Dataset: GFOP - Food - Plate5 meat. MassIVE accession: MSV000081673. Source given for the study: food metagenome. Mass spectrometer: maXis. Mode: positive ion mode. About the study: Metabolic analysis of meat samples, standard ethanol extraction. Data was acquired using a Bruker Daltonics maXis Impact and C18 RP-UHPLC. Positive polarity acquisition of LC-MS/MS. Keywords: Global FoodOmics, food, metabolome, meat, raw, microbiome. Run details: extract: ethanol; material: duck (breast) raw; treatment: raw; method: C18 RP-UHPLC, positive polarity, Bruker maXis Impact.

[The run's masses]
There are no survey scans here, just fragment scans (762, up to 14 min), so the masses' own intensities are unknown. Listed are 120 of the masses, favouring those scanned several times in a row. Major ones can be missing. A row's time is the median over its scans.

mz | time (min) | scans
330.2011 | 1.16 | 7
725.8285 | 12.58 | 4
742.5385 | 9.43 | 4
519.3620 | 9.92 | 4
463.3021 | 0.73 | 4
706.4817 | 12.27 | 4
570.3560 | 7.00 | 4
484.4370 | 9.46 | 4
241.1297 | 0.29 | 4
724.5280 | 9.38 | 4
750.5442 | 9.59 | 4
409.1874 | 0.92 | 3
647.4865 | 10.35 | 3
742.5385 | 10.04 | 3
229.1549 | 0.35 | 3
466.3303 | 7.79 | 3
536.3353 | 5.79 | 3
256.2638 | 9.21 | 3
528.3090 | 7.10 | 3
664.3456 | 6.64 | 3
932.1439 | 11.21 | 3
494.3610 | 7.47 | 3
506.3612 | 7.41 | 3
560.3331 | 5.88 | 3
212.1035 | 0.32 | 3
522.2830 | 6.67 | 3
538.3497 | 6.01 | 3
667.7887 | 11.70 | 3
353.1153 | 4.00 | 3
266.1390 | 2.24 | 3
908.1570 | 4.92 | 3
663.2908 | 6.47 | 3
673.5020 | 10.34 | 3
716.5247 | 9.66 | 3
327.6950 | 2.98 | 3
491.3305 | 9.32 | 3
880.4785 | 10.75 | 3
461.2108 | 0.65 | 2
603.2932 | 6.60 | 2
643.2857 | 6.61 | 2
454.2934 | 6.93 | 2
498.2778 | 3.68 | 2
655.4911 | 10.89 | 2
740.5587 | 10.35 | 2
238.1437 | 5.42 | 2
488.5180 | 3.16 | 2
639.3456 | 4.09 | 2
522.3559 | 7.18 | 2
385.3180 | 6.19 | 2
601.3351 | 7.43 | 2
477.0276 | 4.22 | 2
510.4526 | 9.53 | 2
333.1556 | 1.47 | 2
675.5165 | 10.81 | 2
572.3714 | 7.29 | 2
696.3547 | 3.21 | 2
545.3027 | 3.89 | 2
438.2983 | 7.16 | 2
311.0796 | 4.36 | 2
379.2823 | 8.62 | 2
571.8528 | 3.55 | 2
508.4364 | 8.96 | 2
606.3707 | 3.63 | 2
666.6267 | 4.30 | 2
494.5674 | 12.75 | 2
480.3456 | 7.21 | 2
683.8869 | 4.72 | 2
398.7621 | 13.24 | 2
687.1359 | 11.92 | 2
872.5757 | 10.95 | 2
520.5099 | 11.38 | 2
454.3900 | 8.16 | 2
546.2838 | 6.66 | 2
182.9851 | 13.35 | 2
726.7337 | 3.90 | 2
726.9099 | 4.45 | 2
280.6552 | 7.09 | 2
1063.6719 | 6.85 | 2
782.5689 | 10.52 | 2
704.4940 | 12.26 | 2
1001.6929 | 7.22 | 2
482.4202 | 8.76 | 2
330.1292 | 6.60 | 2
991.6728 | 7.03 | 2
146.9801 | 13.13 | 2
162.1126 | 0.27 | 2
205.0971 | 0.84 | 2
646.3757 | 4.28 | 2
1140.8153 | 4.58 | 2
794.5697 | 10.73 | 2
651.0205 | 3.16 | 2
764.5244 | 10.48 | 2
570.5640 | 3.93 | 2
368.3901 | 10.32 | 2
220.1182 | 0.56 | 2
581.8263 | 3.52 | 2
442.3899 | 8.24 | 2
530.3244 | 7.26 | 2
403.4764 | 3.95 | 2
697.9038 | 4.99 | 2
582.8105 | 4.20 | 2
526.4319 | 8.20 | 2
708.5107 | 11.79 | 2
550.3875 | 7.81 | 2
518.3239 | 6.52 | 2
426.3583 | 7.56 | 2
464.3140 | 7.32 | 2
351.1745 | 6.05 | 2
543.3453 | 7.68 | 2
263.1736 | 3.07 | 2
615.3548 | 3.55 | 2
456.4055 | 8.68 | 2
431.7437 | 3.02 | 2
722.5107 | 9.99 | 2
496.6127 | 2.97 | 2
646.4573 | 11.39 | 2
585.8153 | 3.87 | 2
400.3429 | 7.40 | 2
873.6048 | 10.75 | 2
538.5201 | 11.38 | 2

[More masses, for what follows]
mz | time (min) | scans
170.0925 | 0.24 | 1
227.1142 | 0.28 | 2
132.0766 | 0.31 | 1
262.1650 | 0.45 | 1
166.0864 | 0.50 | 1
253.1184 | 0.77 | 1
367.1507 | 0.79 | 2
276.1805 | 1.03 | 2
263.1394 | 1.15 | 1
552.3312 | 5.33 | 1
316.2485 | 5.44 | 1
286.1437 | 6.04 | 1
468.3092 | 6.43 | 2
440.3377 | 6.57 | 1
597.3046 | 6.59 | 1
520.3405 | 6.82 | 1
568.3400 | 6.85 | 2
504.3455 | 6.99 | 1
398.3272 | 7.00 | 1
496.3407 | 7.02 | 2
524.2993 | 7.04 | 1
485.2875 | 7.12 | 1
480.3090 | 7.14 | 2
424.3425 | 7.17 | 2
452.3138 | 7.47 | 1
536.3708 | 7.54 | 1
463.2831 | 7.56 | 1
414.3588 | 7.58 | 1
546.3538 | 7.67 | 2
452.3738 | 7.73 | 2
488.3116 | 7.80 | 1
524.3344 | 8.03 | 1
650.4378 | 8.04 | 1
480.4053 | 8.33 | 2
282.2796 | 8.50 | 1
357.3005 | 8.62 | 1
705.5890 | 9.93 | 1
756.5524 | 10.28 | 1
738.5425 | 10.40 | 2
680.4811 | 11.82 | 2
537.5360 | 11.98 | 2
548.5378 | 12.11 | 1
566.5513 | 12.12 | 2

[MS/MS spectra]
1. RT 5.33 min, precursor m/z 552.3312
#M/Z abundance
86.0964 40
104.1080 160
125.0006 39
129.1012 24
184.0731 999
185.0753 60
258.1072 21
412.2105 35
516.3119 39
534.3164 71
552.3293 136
Tentatively the lipid LPC 18:2;O2 (C26H50NO9P, [M+H]+). Estimated probability 0.89.
Assigned peaks:
86.0964 C5H12N+
104.1080 C5H14NO+
184.0731 C5H15NO4P+
552.3293 C26H51NO9P+ (precursor)

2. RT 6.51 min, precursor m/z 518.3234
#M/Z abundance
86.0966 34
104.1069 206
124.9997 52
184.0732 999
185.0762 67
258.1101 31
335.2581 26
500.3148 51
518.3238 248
LPC 18:3, C26H48NO7P, [M+H]+; lysophosphatidylcholine by its class-specific fragments.
Assigned peaks:
104.1069 C5H14NO+
124.9997 C2H6O4P+
184.0732 C5H15NO4P+
500.3148 C26H47NO6P+
518.3238 C26H49NO7P+ (precursor)

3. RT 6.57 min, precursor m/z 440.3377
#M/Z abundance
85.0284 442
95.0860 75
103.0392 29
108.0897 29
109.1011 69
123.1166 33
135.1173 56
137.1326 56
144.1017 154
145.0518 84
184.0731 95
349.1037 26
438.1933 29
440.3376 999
Lipid: CAR 18:2;O (C25H45NO5, [M+H]+).
Assigned peaks:
85.0284 C4H5O2+
95.0860 C7H11+
103.0392 C4H7O3+
109.1011 C8H13+
123.1166 C9H15+
135.1173 C10H15+
137.1326 C10H17+
144.1017 C7H14NO2+
145.0518 C9H7NO+•
440.3376 C25H46NO5+ (precursor)

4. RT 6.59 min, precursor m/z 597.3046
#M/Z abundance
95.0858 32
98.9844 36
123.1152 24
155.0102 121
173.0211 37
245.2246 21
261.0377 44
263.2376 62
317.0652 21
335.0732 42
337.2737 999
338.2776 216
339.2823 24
Tentatively the lipid LPI 18:2 (C27H49O12P, [M+H]+). Estimated probability 0.67.
Assigned peaks:
155.0102 C3H8O5P+
261.0377 C6H14O9P+
263.2376 C18H31O+
335.0732 C9H20O11P+
337.2737 C21H37O3+

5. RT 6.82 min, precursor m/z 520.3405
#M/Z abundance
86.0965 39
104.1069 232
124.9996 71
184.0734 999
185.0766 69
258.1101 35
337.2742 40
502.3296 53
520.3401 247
Level 3: LPC 18:2 | C26H50NO7P | [M+H]+. The chain is known only by its carbons and double bonds.
Assigned peaks:
104.1069 C5H14NO+
124.9996 C2H6O4P+
184.0734 C5H15NO4P+
337.2742 C21H37O3+
502.3296 C26H49NO6P+
520.3401 C26H51NO7P+ (precursor)

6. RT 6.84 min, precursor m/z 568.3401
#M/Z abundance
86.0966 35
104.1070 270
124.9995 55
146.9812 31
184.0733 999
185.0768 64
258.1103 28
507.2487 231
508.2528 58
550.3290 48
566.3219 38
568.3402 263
Likely the lipid LPC 22:6 (C30H50NO7P, [M+H]+). Estimated probability 0.82.
Assigned peaks:
104.1070 C5H14NO+
124.9995 C2H6O4P+
184.0733 C5H15NO4P+
550.3290 C30H49NO6P+
568.3402 C30H51NO7P+ (precursor)

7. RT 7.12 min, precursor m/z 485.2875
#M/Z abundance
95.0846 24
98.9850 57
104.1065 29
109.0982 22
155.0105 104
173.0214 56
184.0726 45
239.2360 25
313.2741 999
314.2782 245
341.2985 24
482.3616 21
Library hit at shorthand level: LPG 16:0 | C22H45O9P | [M+H]+. Compound class: lysophosphatidylglycerol.
Assigned peaks:
155.0105 C3H8O5P+
173.0214 C3H10O6P+
239.2360 C16H31O+
313.2741 C19H37O3+

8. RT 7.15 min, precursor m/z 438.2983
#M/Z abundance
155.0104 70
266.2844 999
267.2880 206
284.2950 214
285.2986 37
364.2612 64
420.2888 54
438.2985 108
LPE O-16:1, C21H44NO6P, [M+H]+ (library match). Compound class: ether lysophosphatidylethanolamine.
Assigned peaks:
155.0104 C3H8O5P+
266.2844 C18H36N+
284.2950 C18H38NO+
364.2612 C18H39NO4P+
420.2888 C21H43NO5P+
438.2985 C21H45NO6P+ (precursor)

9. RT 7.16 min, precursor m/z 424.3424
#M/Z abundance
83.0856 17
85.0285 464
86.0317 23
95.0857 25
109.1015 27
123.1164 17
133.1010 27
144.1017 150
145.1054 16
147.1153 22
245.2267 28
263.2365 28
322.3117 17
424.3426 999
[M+H]+ of CAR 18:2, C25H45NO4 (rule-based lipid annotation).
Assigned peaks:
85.0285 C4H5O2+
95.0857 C7H11+
109.1015 C8H13+
133.1010 C10H13+
144.1017 C7H14NO2+
245.2267 C18H29+
263.2365 C18H31O+
424.3426 C25H46NO4+ (precursor)

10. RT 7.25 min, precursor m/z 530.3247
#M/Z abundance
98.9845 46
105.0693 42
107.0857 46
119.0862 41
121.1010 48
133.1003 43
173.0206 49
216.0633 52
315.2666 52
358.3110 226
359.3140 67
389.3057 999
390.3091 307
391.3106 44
Level 3: LPE 22:4 | C27H48NO7P | [M+H]+. Double-bond position and branching are not determined.
Assigned peaks:
98.9845 H4O4P+
105.0693 C8H9+
107.0857 C8H11+
119.0862 C9H11+
121.1010 C9H13+
133.1003 C10H13+
173.0206 C3H10O6P+
216.0633 C5H15NO6P+
358.3110 C24H40NO+
389.3057 C25H41O3+

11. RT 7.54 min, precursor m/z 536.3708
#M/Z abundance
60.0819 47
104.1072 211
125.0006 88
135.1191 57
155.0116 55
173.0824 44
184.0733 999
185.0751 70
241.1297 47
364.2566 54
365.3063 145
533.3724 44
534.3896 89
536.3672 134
Tentatively the lipid LPC 19:1 (C27H54NO7P, [M+H]+). Estimated probability 0.52.
Assigned peaks:
104.1072 C5H14NO+
125.0006 C2H6O4P+
184.0733 C5H15NO4P+
365.3063 C23H41O3+
536.3672 C27H55NO7P+ (precursor)

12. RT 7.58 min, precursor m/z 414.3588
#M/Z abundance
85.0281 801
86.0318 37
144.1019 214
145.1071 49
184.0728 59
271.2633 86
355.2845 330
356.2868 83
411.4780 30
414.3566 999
[M+H]+ of CAR 17:0, C24H47NO4 (rule-based lipid annotation). The spectrum gives chain length, not branching or attachment site.
Assigned peaks:
85.0281 C4H5O2+
144.1019 C7H14NO2+
271.2633 C17H35O2+
355.2845 C21H39O4+
414.3566 C24H48NO4+ (precursor)

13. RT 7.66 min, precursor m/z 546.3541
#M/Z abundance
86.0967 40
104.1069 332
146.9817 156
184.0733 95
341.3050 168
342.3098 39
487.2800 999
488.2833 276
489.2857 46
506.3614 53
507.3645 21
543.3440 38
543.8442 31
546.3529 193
Level 3: C26H54NO7P | [M+Na]+ | LPC 18:0 or isomer. Compound class: lysophosphatidylcholine.
Assigned peaks:
86.0967 C5H12N+
104.1069 C5H14NO+
146.9817 C2H5NaO4P+
341.3050 C21H41O3+
487.2800 C23H45NaO7P+

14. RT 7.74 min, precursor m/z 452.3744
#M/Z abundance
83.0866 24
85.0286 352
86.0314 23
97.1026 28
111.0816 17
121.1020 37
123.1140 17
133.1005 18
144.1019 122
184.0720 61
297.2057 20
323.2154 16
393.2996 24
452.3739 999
Lipid: CAR 20:2 (C27H49NO4, [M+H]+).
Assigned peaks:
85.0286 C4H5O2+
121.1020 C9H13+
133.1005 C10H13+
144.1019 C7H14NO2+
297.2057 C17H29O4+
393.2996 C24H41O4+
452.3739 C27H50NO4+ (precursor)

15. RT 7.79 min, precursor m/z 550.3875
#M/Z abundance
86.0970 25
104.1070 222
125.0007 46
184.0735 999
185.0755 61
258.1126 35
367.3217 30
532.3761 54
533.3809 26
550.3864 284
[M+H]+ of LPC 20:1, C28H56NO7P (rule-based lipid annotation). Double-bond position and branching are not determined.
Assigned peaks:
104.1070 C5H14NO+
125.0007 C2H6O4P+
184.0735 C5H15NO4P+
532.3761 C28H55NO6P+
550.3864 C28H57NO7P+ (precursor)

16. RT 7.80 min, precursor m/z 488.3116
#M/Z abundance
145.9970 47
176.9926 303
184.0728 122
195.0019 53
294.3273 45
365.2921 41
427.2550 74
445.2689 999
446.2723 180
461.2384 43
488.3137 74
Likely the lipid LPE O-18:1 (C23H48NO6P, [M+Na]+). Estimated probability 0.71.
Assigned peaks:
145.9970 C2H6NNaO3P+
176.9926 C3H7NaO5P+
195.0019 C3H9NaO6P+
445.2689 C21H43NaO6P+
488.3137 C23H48NNaO6P+ (precursor)

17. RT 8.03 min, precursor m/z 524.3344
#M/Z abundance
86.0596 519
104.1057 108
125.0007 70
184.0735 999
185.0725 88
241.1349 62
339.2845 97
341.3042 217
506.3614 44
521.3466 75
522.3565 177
Likely the lipid PC 17:0 (C25H50NO8P, [M+H]+). Estimated probability 0.79.
Assigned peaks:
86.0596 C4H8NO+
125.0007 C2H6O4P+
184.0735 C5H15NO4P+
341.3042 C21H41O3+

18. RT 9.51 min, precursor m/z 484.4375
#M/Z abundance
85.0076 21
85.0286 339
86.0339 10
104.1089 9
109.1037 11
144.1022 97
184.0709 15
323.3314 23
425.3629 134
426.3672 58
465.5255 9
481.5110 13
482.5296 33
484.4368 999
acylcarnitine; CAR 22:0; C29H57NO4; [M+H]+. The spectrum gives chain length, not branching or attachment site.
Assigned peaks:
85.0286 C4H5O2+
144.1022 C7H14NO2+
323.3314 C22H43O+
425.3629 C26H49O4+
484.4368 C29H58NO4+ (precursor)

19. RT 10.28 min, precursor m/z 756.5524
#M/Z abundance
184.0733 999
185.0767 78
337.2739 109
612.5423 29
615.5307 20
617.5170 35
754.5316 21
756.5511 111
Lipid: PC 34:3 (C42H78NO8P, [M+H]+).
Assigned peaks:
184.0733 C5H15NO4P+
337.2739 C21H37O3+
756.5511 C42H79NO8P+ (precursor)

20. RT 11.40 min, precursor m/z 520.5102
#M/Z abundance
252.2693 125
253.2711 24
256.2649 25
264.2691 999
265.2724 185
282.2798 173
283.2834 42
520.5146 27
[M+H-H2O]+ of Cer 18:1;O2/16:0, C34H67NO3 (rule-based lipid annotation). Double-bond positions are not determined.
Assigned peaks:
252.2693 C17H34N+
264.2691 C18H34N+
282.2798 C18H36NO+
520.5146 C34H66NO2+ (precursor)

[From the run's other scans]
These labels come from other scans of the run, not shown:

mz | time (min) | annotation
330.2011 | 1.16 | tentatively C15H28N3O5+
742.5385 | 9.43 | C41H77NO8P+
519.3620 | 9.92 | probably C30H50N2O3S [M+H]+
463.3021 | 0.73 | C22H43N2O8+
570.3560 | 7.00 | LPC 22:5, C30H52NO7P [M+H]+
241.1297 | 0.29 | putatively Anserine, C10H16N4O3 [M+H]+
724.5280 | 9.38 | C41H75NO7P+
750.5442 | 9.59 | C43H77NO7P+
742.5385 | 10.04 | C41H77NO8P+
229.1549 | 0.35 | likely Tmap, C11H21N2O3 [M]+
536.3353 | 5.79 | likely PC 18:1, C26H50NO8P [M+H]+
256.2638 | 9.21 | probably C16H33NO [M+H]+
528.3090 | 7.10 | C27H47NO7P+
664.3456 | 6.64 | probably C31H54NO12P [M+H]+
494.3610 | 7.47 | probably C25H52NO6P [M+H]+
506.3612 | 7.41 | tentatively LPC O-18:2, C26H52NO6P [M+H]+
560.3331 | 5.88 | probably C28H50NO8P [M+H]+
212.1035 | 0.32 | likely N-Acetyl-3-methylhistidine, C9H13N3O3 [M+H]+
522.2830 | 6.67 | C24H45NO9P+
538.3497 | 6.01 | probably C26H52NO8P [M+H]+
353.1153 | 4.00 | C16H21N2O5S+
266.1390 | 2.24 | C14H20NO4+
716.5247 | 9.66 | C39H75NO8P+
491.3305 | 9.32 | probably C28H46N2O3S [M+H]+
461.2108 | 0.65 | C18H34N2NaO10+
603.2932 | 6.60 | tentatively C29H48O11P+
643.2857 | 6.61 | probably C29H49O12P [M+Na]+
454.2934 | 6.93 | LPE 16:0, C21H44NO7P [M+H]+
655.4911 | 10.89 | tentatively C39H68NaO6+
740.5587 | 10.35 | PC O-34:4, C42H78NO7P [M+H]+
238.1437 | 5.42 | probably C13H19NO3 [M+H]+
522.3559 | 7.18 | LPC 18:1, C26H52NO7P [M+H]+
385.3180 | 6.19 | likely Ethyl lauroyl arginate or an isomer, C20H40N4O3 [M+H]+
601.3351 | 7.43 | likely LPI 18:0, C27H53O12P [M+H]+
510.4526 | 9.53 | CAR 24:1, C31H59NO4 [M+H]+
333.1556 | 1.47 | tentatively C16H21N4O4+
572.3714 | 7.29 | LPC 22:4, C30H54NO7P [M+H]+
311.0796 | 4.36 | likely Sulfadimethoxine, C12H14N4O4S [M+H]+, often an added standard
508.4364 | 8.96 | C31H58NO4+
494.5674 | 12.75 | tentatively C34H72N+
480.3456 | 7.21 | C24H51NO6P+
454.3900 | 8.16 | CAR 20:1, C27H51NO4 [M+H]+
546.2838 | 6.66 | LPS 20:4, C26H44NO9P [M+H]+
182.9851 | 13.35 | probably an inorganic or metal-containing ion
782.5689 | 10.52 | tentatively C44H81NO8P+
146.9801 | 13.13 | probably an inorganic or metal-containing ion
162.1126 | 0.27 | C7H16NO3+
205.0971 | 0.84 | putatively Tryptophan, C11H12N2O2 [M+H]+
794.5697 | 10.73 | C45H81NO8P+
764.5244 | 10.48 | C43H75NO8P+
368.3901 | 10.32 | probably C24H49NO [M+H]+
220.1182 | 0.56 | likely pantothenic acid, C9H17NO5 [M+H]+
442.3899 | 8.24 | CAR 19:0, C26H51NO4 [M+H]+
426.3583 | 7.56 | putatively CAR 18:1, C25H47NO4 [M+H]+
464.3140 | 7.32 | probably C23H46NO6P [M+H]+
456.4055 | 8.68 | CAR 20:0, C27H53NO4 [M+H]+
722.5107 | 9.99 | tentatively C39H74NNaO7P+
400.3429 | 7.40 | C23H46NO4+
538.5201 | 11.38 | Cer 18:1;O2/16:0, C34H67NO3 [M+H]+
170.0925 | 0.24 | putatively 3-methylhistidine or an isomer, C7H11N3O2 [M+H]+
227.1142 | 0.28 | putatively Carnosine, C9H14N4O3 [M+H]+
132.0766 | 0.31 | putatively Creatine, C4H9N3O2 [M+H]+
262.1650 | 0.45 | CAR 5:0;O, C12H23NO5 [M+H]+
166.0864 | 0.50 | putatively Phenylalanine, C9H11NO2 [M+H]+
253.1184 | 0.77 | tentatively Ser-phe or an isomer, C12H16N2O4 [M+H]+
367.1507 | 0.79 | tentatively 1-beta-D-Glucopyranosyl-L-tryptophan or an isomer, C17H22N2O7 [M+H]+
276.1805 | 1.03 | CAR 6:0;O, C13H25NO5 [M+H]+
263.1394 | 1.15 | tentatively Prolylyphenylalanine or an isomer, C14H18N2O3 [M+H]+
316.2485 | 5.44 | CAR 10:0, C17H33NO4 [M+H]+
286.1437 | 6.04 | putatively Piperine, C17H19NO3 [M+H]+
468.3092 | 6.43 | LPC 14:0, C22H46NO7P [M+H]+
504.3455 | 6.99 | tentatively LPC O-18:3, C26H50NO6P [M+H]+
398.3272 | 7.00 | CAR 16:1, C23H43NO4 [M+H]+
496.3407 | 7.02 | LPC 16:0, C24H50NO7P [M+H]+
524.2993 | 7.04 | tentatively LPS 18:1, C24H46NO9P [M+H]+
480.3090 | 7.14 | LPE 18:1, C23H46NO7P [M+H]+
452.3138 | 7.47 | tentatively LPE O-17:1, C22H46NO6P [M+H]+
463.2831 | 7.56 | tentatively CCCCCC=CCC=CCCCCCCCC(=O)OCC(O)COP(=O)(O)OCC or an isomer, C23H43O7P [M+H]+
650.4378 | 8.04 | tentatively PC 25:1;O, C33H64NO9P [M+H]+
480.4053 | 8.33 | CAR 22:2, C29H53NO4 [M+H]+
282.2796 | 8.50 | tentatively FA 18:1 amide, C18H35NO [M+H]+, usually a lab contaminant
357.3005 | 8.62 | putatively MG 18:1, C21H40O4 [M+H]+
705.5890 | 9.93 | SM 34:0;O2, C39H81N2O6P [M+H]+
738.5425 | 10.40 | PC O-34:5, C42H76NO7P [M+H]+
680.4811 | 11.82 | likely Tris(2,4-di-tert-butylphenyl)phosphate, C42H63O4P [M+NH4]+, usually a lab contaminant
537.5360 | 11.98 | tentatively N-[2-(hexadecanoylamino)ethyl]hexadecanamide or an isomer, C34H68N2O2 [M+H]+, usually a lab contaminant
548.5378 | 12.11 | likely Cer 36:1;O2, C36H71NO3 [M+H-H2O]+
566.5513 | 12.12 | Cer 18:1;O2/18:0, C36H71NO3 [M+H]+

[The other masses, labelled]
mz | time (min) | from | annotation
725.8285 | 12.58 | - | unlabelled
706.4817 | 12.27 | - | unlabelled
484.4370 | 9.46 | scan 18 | CAR 22:0, C29H57NO4 [M+H]+
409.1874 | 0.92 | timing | probably [2M+H]+ of the molecule that gives 205.0971 (putatively Tryptophan)
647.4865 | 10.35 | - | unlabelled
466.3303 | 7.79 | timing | probably [M+H]+ of the molecule that gives 488.3116 (likely LPE O-18:1)
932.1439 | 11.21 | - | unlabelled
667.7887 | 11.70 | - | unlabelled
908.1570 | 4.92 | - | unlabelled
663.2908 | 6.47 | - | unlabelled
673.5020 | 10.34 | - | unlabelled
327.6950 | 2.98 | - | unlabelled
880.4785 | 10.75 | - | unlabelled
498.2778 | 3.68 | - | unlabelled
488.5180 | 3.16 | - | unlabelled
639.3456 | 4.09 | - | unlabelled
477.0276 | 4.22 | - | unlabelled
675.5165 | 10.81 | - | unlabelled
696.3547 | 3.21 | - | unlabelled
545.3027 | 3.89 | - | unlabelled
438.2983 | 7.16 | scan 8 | putatively LPE O-16:1, C21H44NO6P [M+H]+
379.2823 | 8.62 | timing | probably [M+Na]+ of the molecule that gives 357.3005 (putatively MG 18:1)
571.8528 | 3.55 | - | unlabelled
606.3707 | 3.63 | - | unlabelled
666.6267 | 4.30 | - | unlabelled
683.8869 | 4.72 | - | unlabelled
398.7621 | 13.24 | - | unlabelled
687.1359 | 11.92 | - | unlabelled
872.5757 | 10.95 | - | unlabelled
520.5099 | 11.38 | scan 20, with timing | probably [M+H-H2O]+ of the molecule that gives 538.5201 (Cer 18:1;O2/16:0)
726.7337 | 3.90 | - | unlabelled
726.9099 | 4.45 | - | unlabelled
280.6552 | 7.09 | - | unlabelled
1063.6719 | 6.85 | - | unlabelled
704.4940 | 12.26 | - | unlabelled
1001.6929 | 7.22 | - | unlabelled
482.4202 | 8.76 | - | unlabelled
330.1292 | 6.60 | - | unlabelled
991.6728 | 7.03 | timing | probably [2M+H]+ of the molecule that gives 496.3407 (LPC 16:0)
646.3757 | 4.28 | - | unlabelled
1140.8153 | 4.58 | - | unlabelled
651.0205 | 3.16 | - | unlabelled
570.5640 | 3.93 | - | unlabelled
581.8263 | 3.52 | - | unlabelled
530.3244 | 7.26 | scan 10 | LPE 22:4, C27H48NO7P [M+H]+
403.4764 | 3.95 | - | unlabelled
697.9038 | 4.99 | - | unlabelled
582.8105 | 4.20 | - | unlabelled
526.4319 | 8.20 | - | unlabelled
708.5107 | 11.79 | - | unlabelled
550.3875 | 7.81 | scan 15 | LPC 20:1, C28H56NO7P [M+H]+
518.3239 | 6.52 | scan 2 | LPC 18:3, C26H48NO7P [M+H]+
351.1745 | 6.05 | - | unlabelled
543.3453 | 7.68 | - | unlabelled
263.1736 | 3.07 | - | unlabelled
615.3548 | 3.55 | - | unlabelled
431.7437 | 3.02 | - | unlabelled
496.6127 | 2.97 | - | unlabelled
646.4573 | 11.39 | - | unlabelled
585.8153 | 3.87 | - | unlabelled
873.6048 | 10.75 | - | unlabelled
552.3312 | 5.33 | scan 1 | tentatively LPC 18:2;O2, C26H50NO9P [M+H]+
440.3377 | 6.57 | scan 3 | CAR 18:2;O, C25H45NO5 [M+H]+
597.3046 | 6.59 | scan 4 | tentatively LPI 18:2, C27H49O12P [M+H]+
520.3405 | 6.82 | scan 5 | LPC 18:2, C26H50NO7P [M+H]+
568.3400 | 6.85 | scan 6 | likely LPC 22:6, C30H50NO7P [M+H]+
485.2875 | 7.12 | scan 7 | putatively LPG 16:0, C22H45O9P [M+H]+
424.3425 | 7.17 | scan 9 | CAR 18:2, C25H45NO4 [M+H]+
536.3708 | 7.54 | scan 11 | tentatively LPC 19:1, C27H54NO7P [M+H]+
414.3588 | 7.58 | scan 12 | CAR 17:0, C24H47NO4 [M+H]+
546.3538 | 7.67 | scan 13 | tentatively LPC 18:0 or an isomer, C26H54NO7P [M+Na]+
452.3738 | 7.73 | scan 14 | CAR 20:2, C27H49NO4 [M+H]+
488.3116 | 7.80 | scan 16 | likely LPE O-18:1, C23H48NO6P [M+Na]+
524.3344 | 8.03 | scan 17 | likely PC 17:0, C25H50NO8P [M+H]+
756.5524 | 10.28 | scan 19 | PC 34:3, C42H78NO8P [M+H]+

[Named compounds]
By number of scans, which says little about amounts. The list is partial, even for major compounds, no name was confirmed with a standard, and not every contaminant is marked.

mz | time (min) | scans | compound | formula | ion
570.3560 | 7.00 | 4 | LPC 22:5 | C30H52NO7P | [M+H]+
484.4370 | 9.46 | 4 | CAR 22:0 | C29H57NO4 | [M+H]+
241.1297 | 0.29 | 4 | putatively Anserine | C10H16N4O3 | [M+H]+
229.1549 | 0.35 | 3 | likely Tmap | C11H21N2O3 | [M]+
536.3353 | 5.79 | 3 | likely PC 18:1 | C26H50NO8P | [M+H]+
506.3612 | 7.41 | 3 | tentatively LPC O-18:2 | C26H52NO6P | [M+H]+
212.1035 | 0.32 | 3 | likely N-Acetyl-3-methylhistidine | C9H13N3O3 | [M+H]+
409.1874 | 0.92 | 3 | putatively Tryptophan | C11H12N2O2 | probably [2M+H]+
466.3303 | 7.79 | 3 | likely LPE O-18:1 | C23H48NO6P | probably [M+H]+
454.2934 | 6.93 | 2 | LPE 16:0 | C21H44NO7P | [M+H]+
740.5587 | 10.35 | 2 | PC O-34:4 | C42H78NO7P | [M+H]+
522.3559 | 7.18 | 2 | LPC 18:1 | C26H52NO7P | [M+H]+
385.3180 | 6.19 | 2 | likely Ethyl lauroyl arginate or an isomer | C20H40N4O3 | [M+H]+
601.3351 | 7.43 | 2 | likely LPI 18:0 | C27H53O12P | [M+H]+
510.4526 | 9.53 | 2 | CAR 24:1 | C31H59NO4 | [M+H]+
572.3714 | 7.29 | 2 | LPC 22:4 | C30H54NO7P | [M+H]+
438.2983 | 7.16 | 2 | putatively LPE O-16:1 | C21H44NO6P | [M+H]+
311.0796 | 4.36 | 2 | likely Sulfadimethoxine, often an added standard | C12H14N4O4S | [M+H]+
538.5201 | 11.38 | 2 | Cer 18:1;O2/16:0 | C34H67NO3 | [M+H]+
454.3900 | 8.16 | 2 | CAR 20:1 | C27H51NO4 | [M+H]+
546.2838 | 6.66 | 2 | LPS 20:4 | C26H44NO9P | [M+H]+
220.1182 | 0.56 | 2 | likely pantothenic acid | C9H17NO5 | [M+H]+
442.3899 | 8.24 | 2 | CAR 19:0 | C26H51NO4 | [M+H]+
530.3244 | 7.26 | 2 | LPE 22:4 | C27H48NO7P | [M+H]+
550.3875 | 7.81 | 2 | LPC 20:1 | C28H56NO7P | [M+H]+
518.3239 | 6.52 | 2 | LPC 18:3 | C26H48NO7P | [M+H]+
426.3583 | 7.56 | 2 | putatively CAR 18:1 | C25H47NO4 | [M+H]+
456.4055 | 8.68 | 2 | CAR 20:0 | C27H53NO4 | [M+H]+
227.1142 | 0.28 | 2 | putatively Carnosine | C9H14N4O3 | [M+H]+
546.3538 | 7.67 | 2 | tentatively LPC 18:0 or an isomer | C26H54NO7P | [M+Na]+
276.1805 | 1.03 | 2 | CAR 6:0;O | C13H25NO5 | [M+H]+
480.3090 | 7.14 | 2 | LPE 18:1 | C23H46NO7P | [M+H]+
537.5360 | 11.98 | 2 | tentatively N-[2-(hexadecanoylamino)ethyl]hexadecanamide or an isomer, usually a lab contaminant | C34H68N2O2 | [M+H]+
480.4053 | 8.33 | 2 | CAR 22:2 | C29H53NO4 | [M+H]+
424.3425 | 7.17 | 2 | CAR 18:2 | C25H45NO4 | [M+H]+
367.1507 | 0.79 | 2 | tentatively 1-beta-D-Glucopyranosyl-L-tryptophan or an isomer | C17H22N2O7 | [M+H]+
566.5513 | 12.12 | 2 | Cer 18:1;O2/18:0 | C36H71NO3 | [M+H]+
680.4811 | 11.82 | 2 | likely Tris(2,4-di-tert-butylphenyl)phosphate, usually a lab contaminant | C42H63O4P | [M+NH4]+
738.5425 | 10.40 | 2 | PC O-34:5 | C42H76NO7P | [M+H]+
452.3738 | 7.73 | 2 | CAR 20:2 | C27H49NO4 | [M+H]+
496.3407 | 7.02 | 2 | LPC 16:0 | C24H50NO7P | [M+H]+
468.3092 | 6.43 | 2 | LPC 14:0 | C22H46NO7P | [M+H]+
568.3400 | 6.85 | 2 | likely LPC 22:6 | C30H50NO7P | [M+H]+
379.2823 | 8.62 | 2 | putatively MG 18:1 | C21H40O4 | probably [M+Na]+
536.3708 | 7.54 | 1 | tentatively LPC 19:1 | C27H54NO7P | [M+H]+
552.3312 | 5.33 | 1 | tentatively LPC 18:2;O2 | C26H50NO9P | [M+H]+
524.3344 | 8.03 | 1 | likely PC 17:0 | C25H50NO8P | [M+H]+
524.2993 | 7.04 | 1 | tentatively LPS 18:1 | C24H46NO9P | [M+H]+
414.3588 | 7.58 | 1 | CAR 17:0 | C24H47NO4 | [M+H]+
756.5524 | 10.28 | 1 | PC 34:3 | C42H78NO8P | [M+H]+
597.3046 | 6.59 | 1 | tentatively LPI 18:2 | C27H49O12P | [M+H]+
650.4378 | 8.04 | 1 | tentatively PC 25:1;O | C33H64NO9P | [M+H]+
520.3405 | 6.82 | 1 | LPC 18:2 | C26H50NO7P | [M+H]+
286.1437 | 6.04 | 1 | putatively Piperine | C17H19NO3 | [M+H]+
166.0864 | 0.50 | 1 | putatively Phenylalanine | C9H11NO2 | [M+H]+
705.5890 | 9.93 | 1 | SM 34:0;O2 | C39H81N2O6P | [M+H]+
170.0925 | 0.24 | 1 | putatively 3-methylhistidine or an isomer | C7H11N3O2 | [M+H]+
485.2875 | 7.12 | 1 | putatively LPG 16:0 | C22H45O9P | [M+H]+
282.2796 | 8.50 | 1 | tentatively FA 18:1 amide, usually a lab contaminant | C18H35NO | [M+H]+
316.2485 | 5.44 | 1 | CAR 10:0 | C17H33NO4 | [M+H]+
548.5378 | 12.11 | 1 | likely Cer 36:1;O2 | C36H71NO3 | [M+H-H2O]+
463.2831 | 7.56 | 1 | tentatively CCCCCC=CCC=CCCCCCCCC(=O)OCC(O)COP(=O)(O)OCC or an isomer | C23H43O7P | [M+H]+
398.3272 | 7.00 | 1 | CAR 16:1 | C23H43NO4 | [M+H]+
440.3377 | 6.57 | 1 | CAR 18:2;O | C25H45NO5 | [M+H]+
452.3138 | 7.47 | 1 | tentatively LPE O-17:1 | C22H46NO6P | [M+H]+
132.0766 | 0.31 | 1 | putatively Creatine | C4H9N3O2 | [M+H]+
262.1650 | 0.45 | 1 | CAR 5:0;O | C12H23NO5 | [M+H]+
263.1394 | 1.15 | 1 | tentatively Prolylyphenylalanine or an isomer | C14H18N2O3 | [M+H]+
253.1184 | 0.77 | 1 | tentatively Ser-phe or an isomer | C12H16N2O4 | [M+H]+
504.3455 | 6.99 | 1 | tentatively LPC O-18:3 | C26H50NO6P | [M+H]+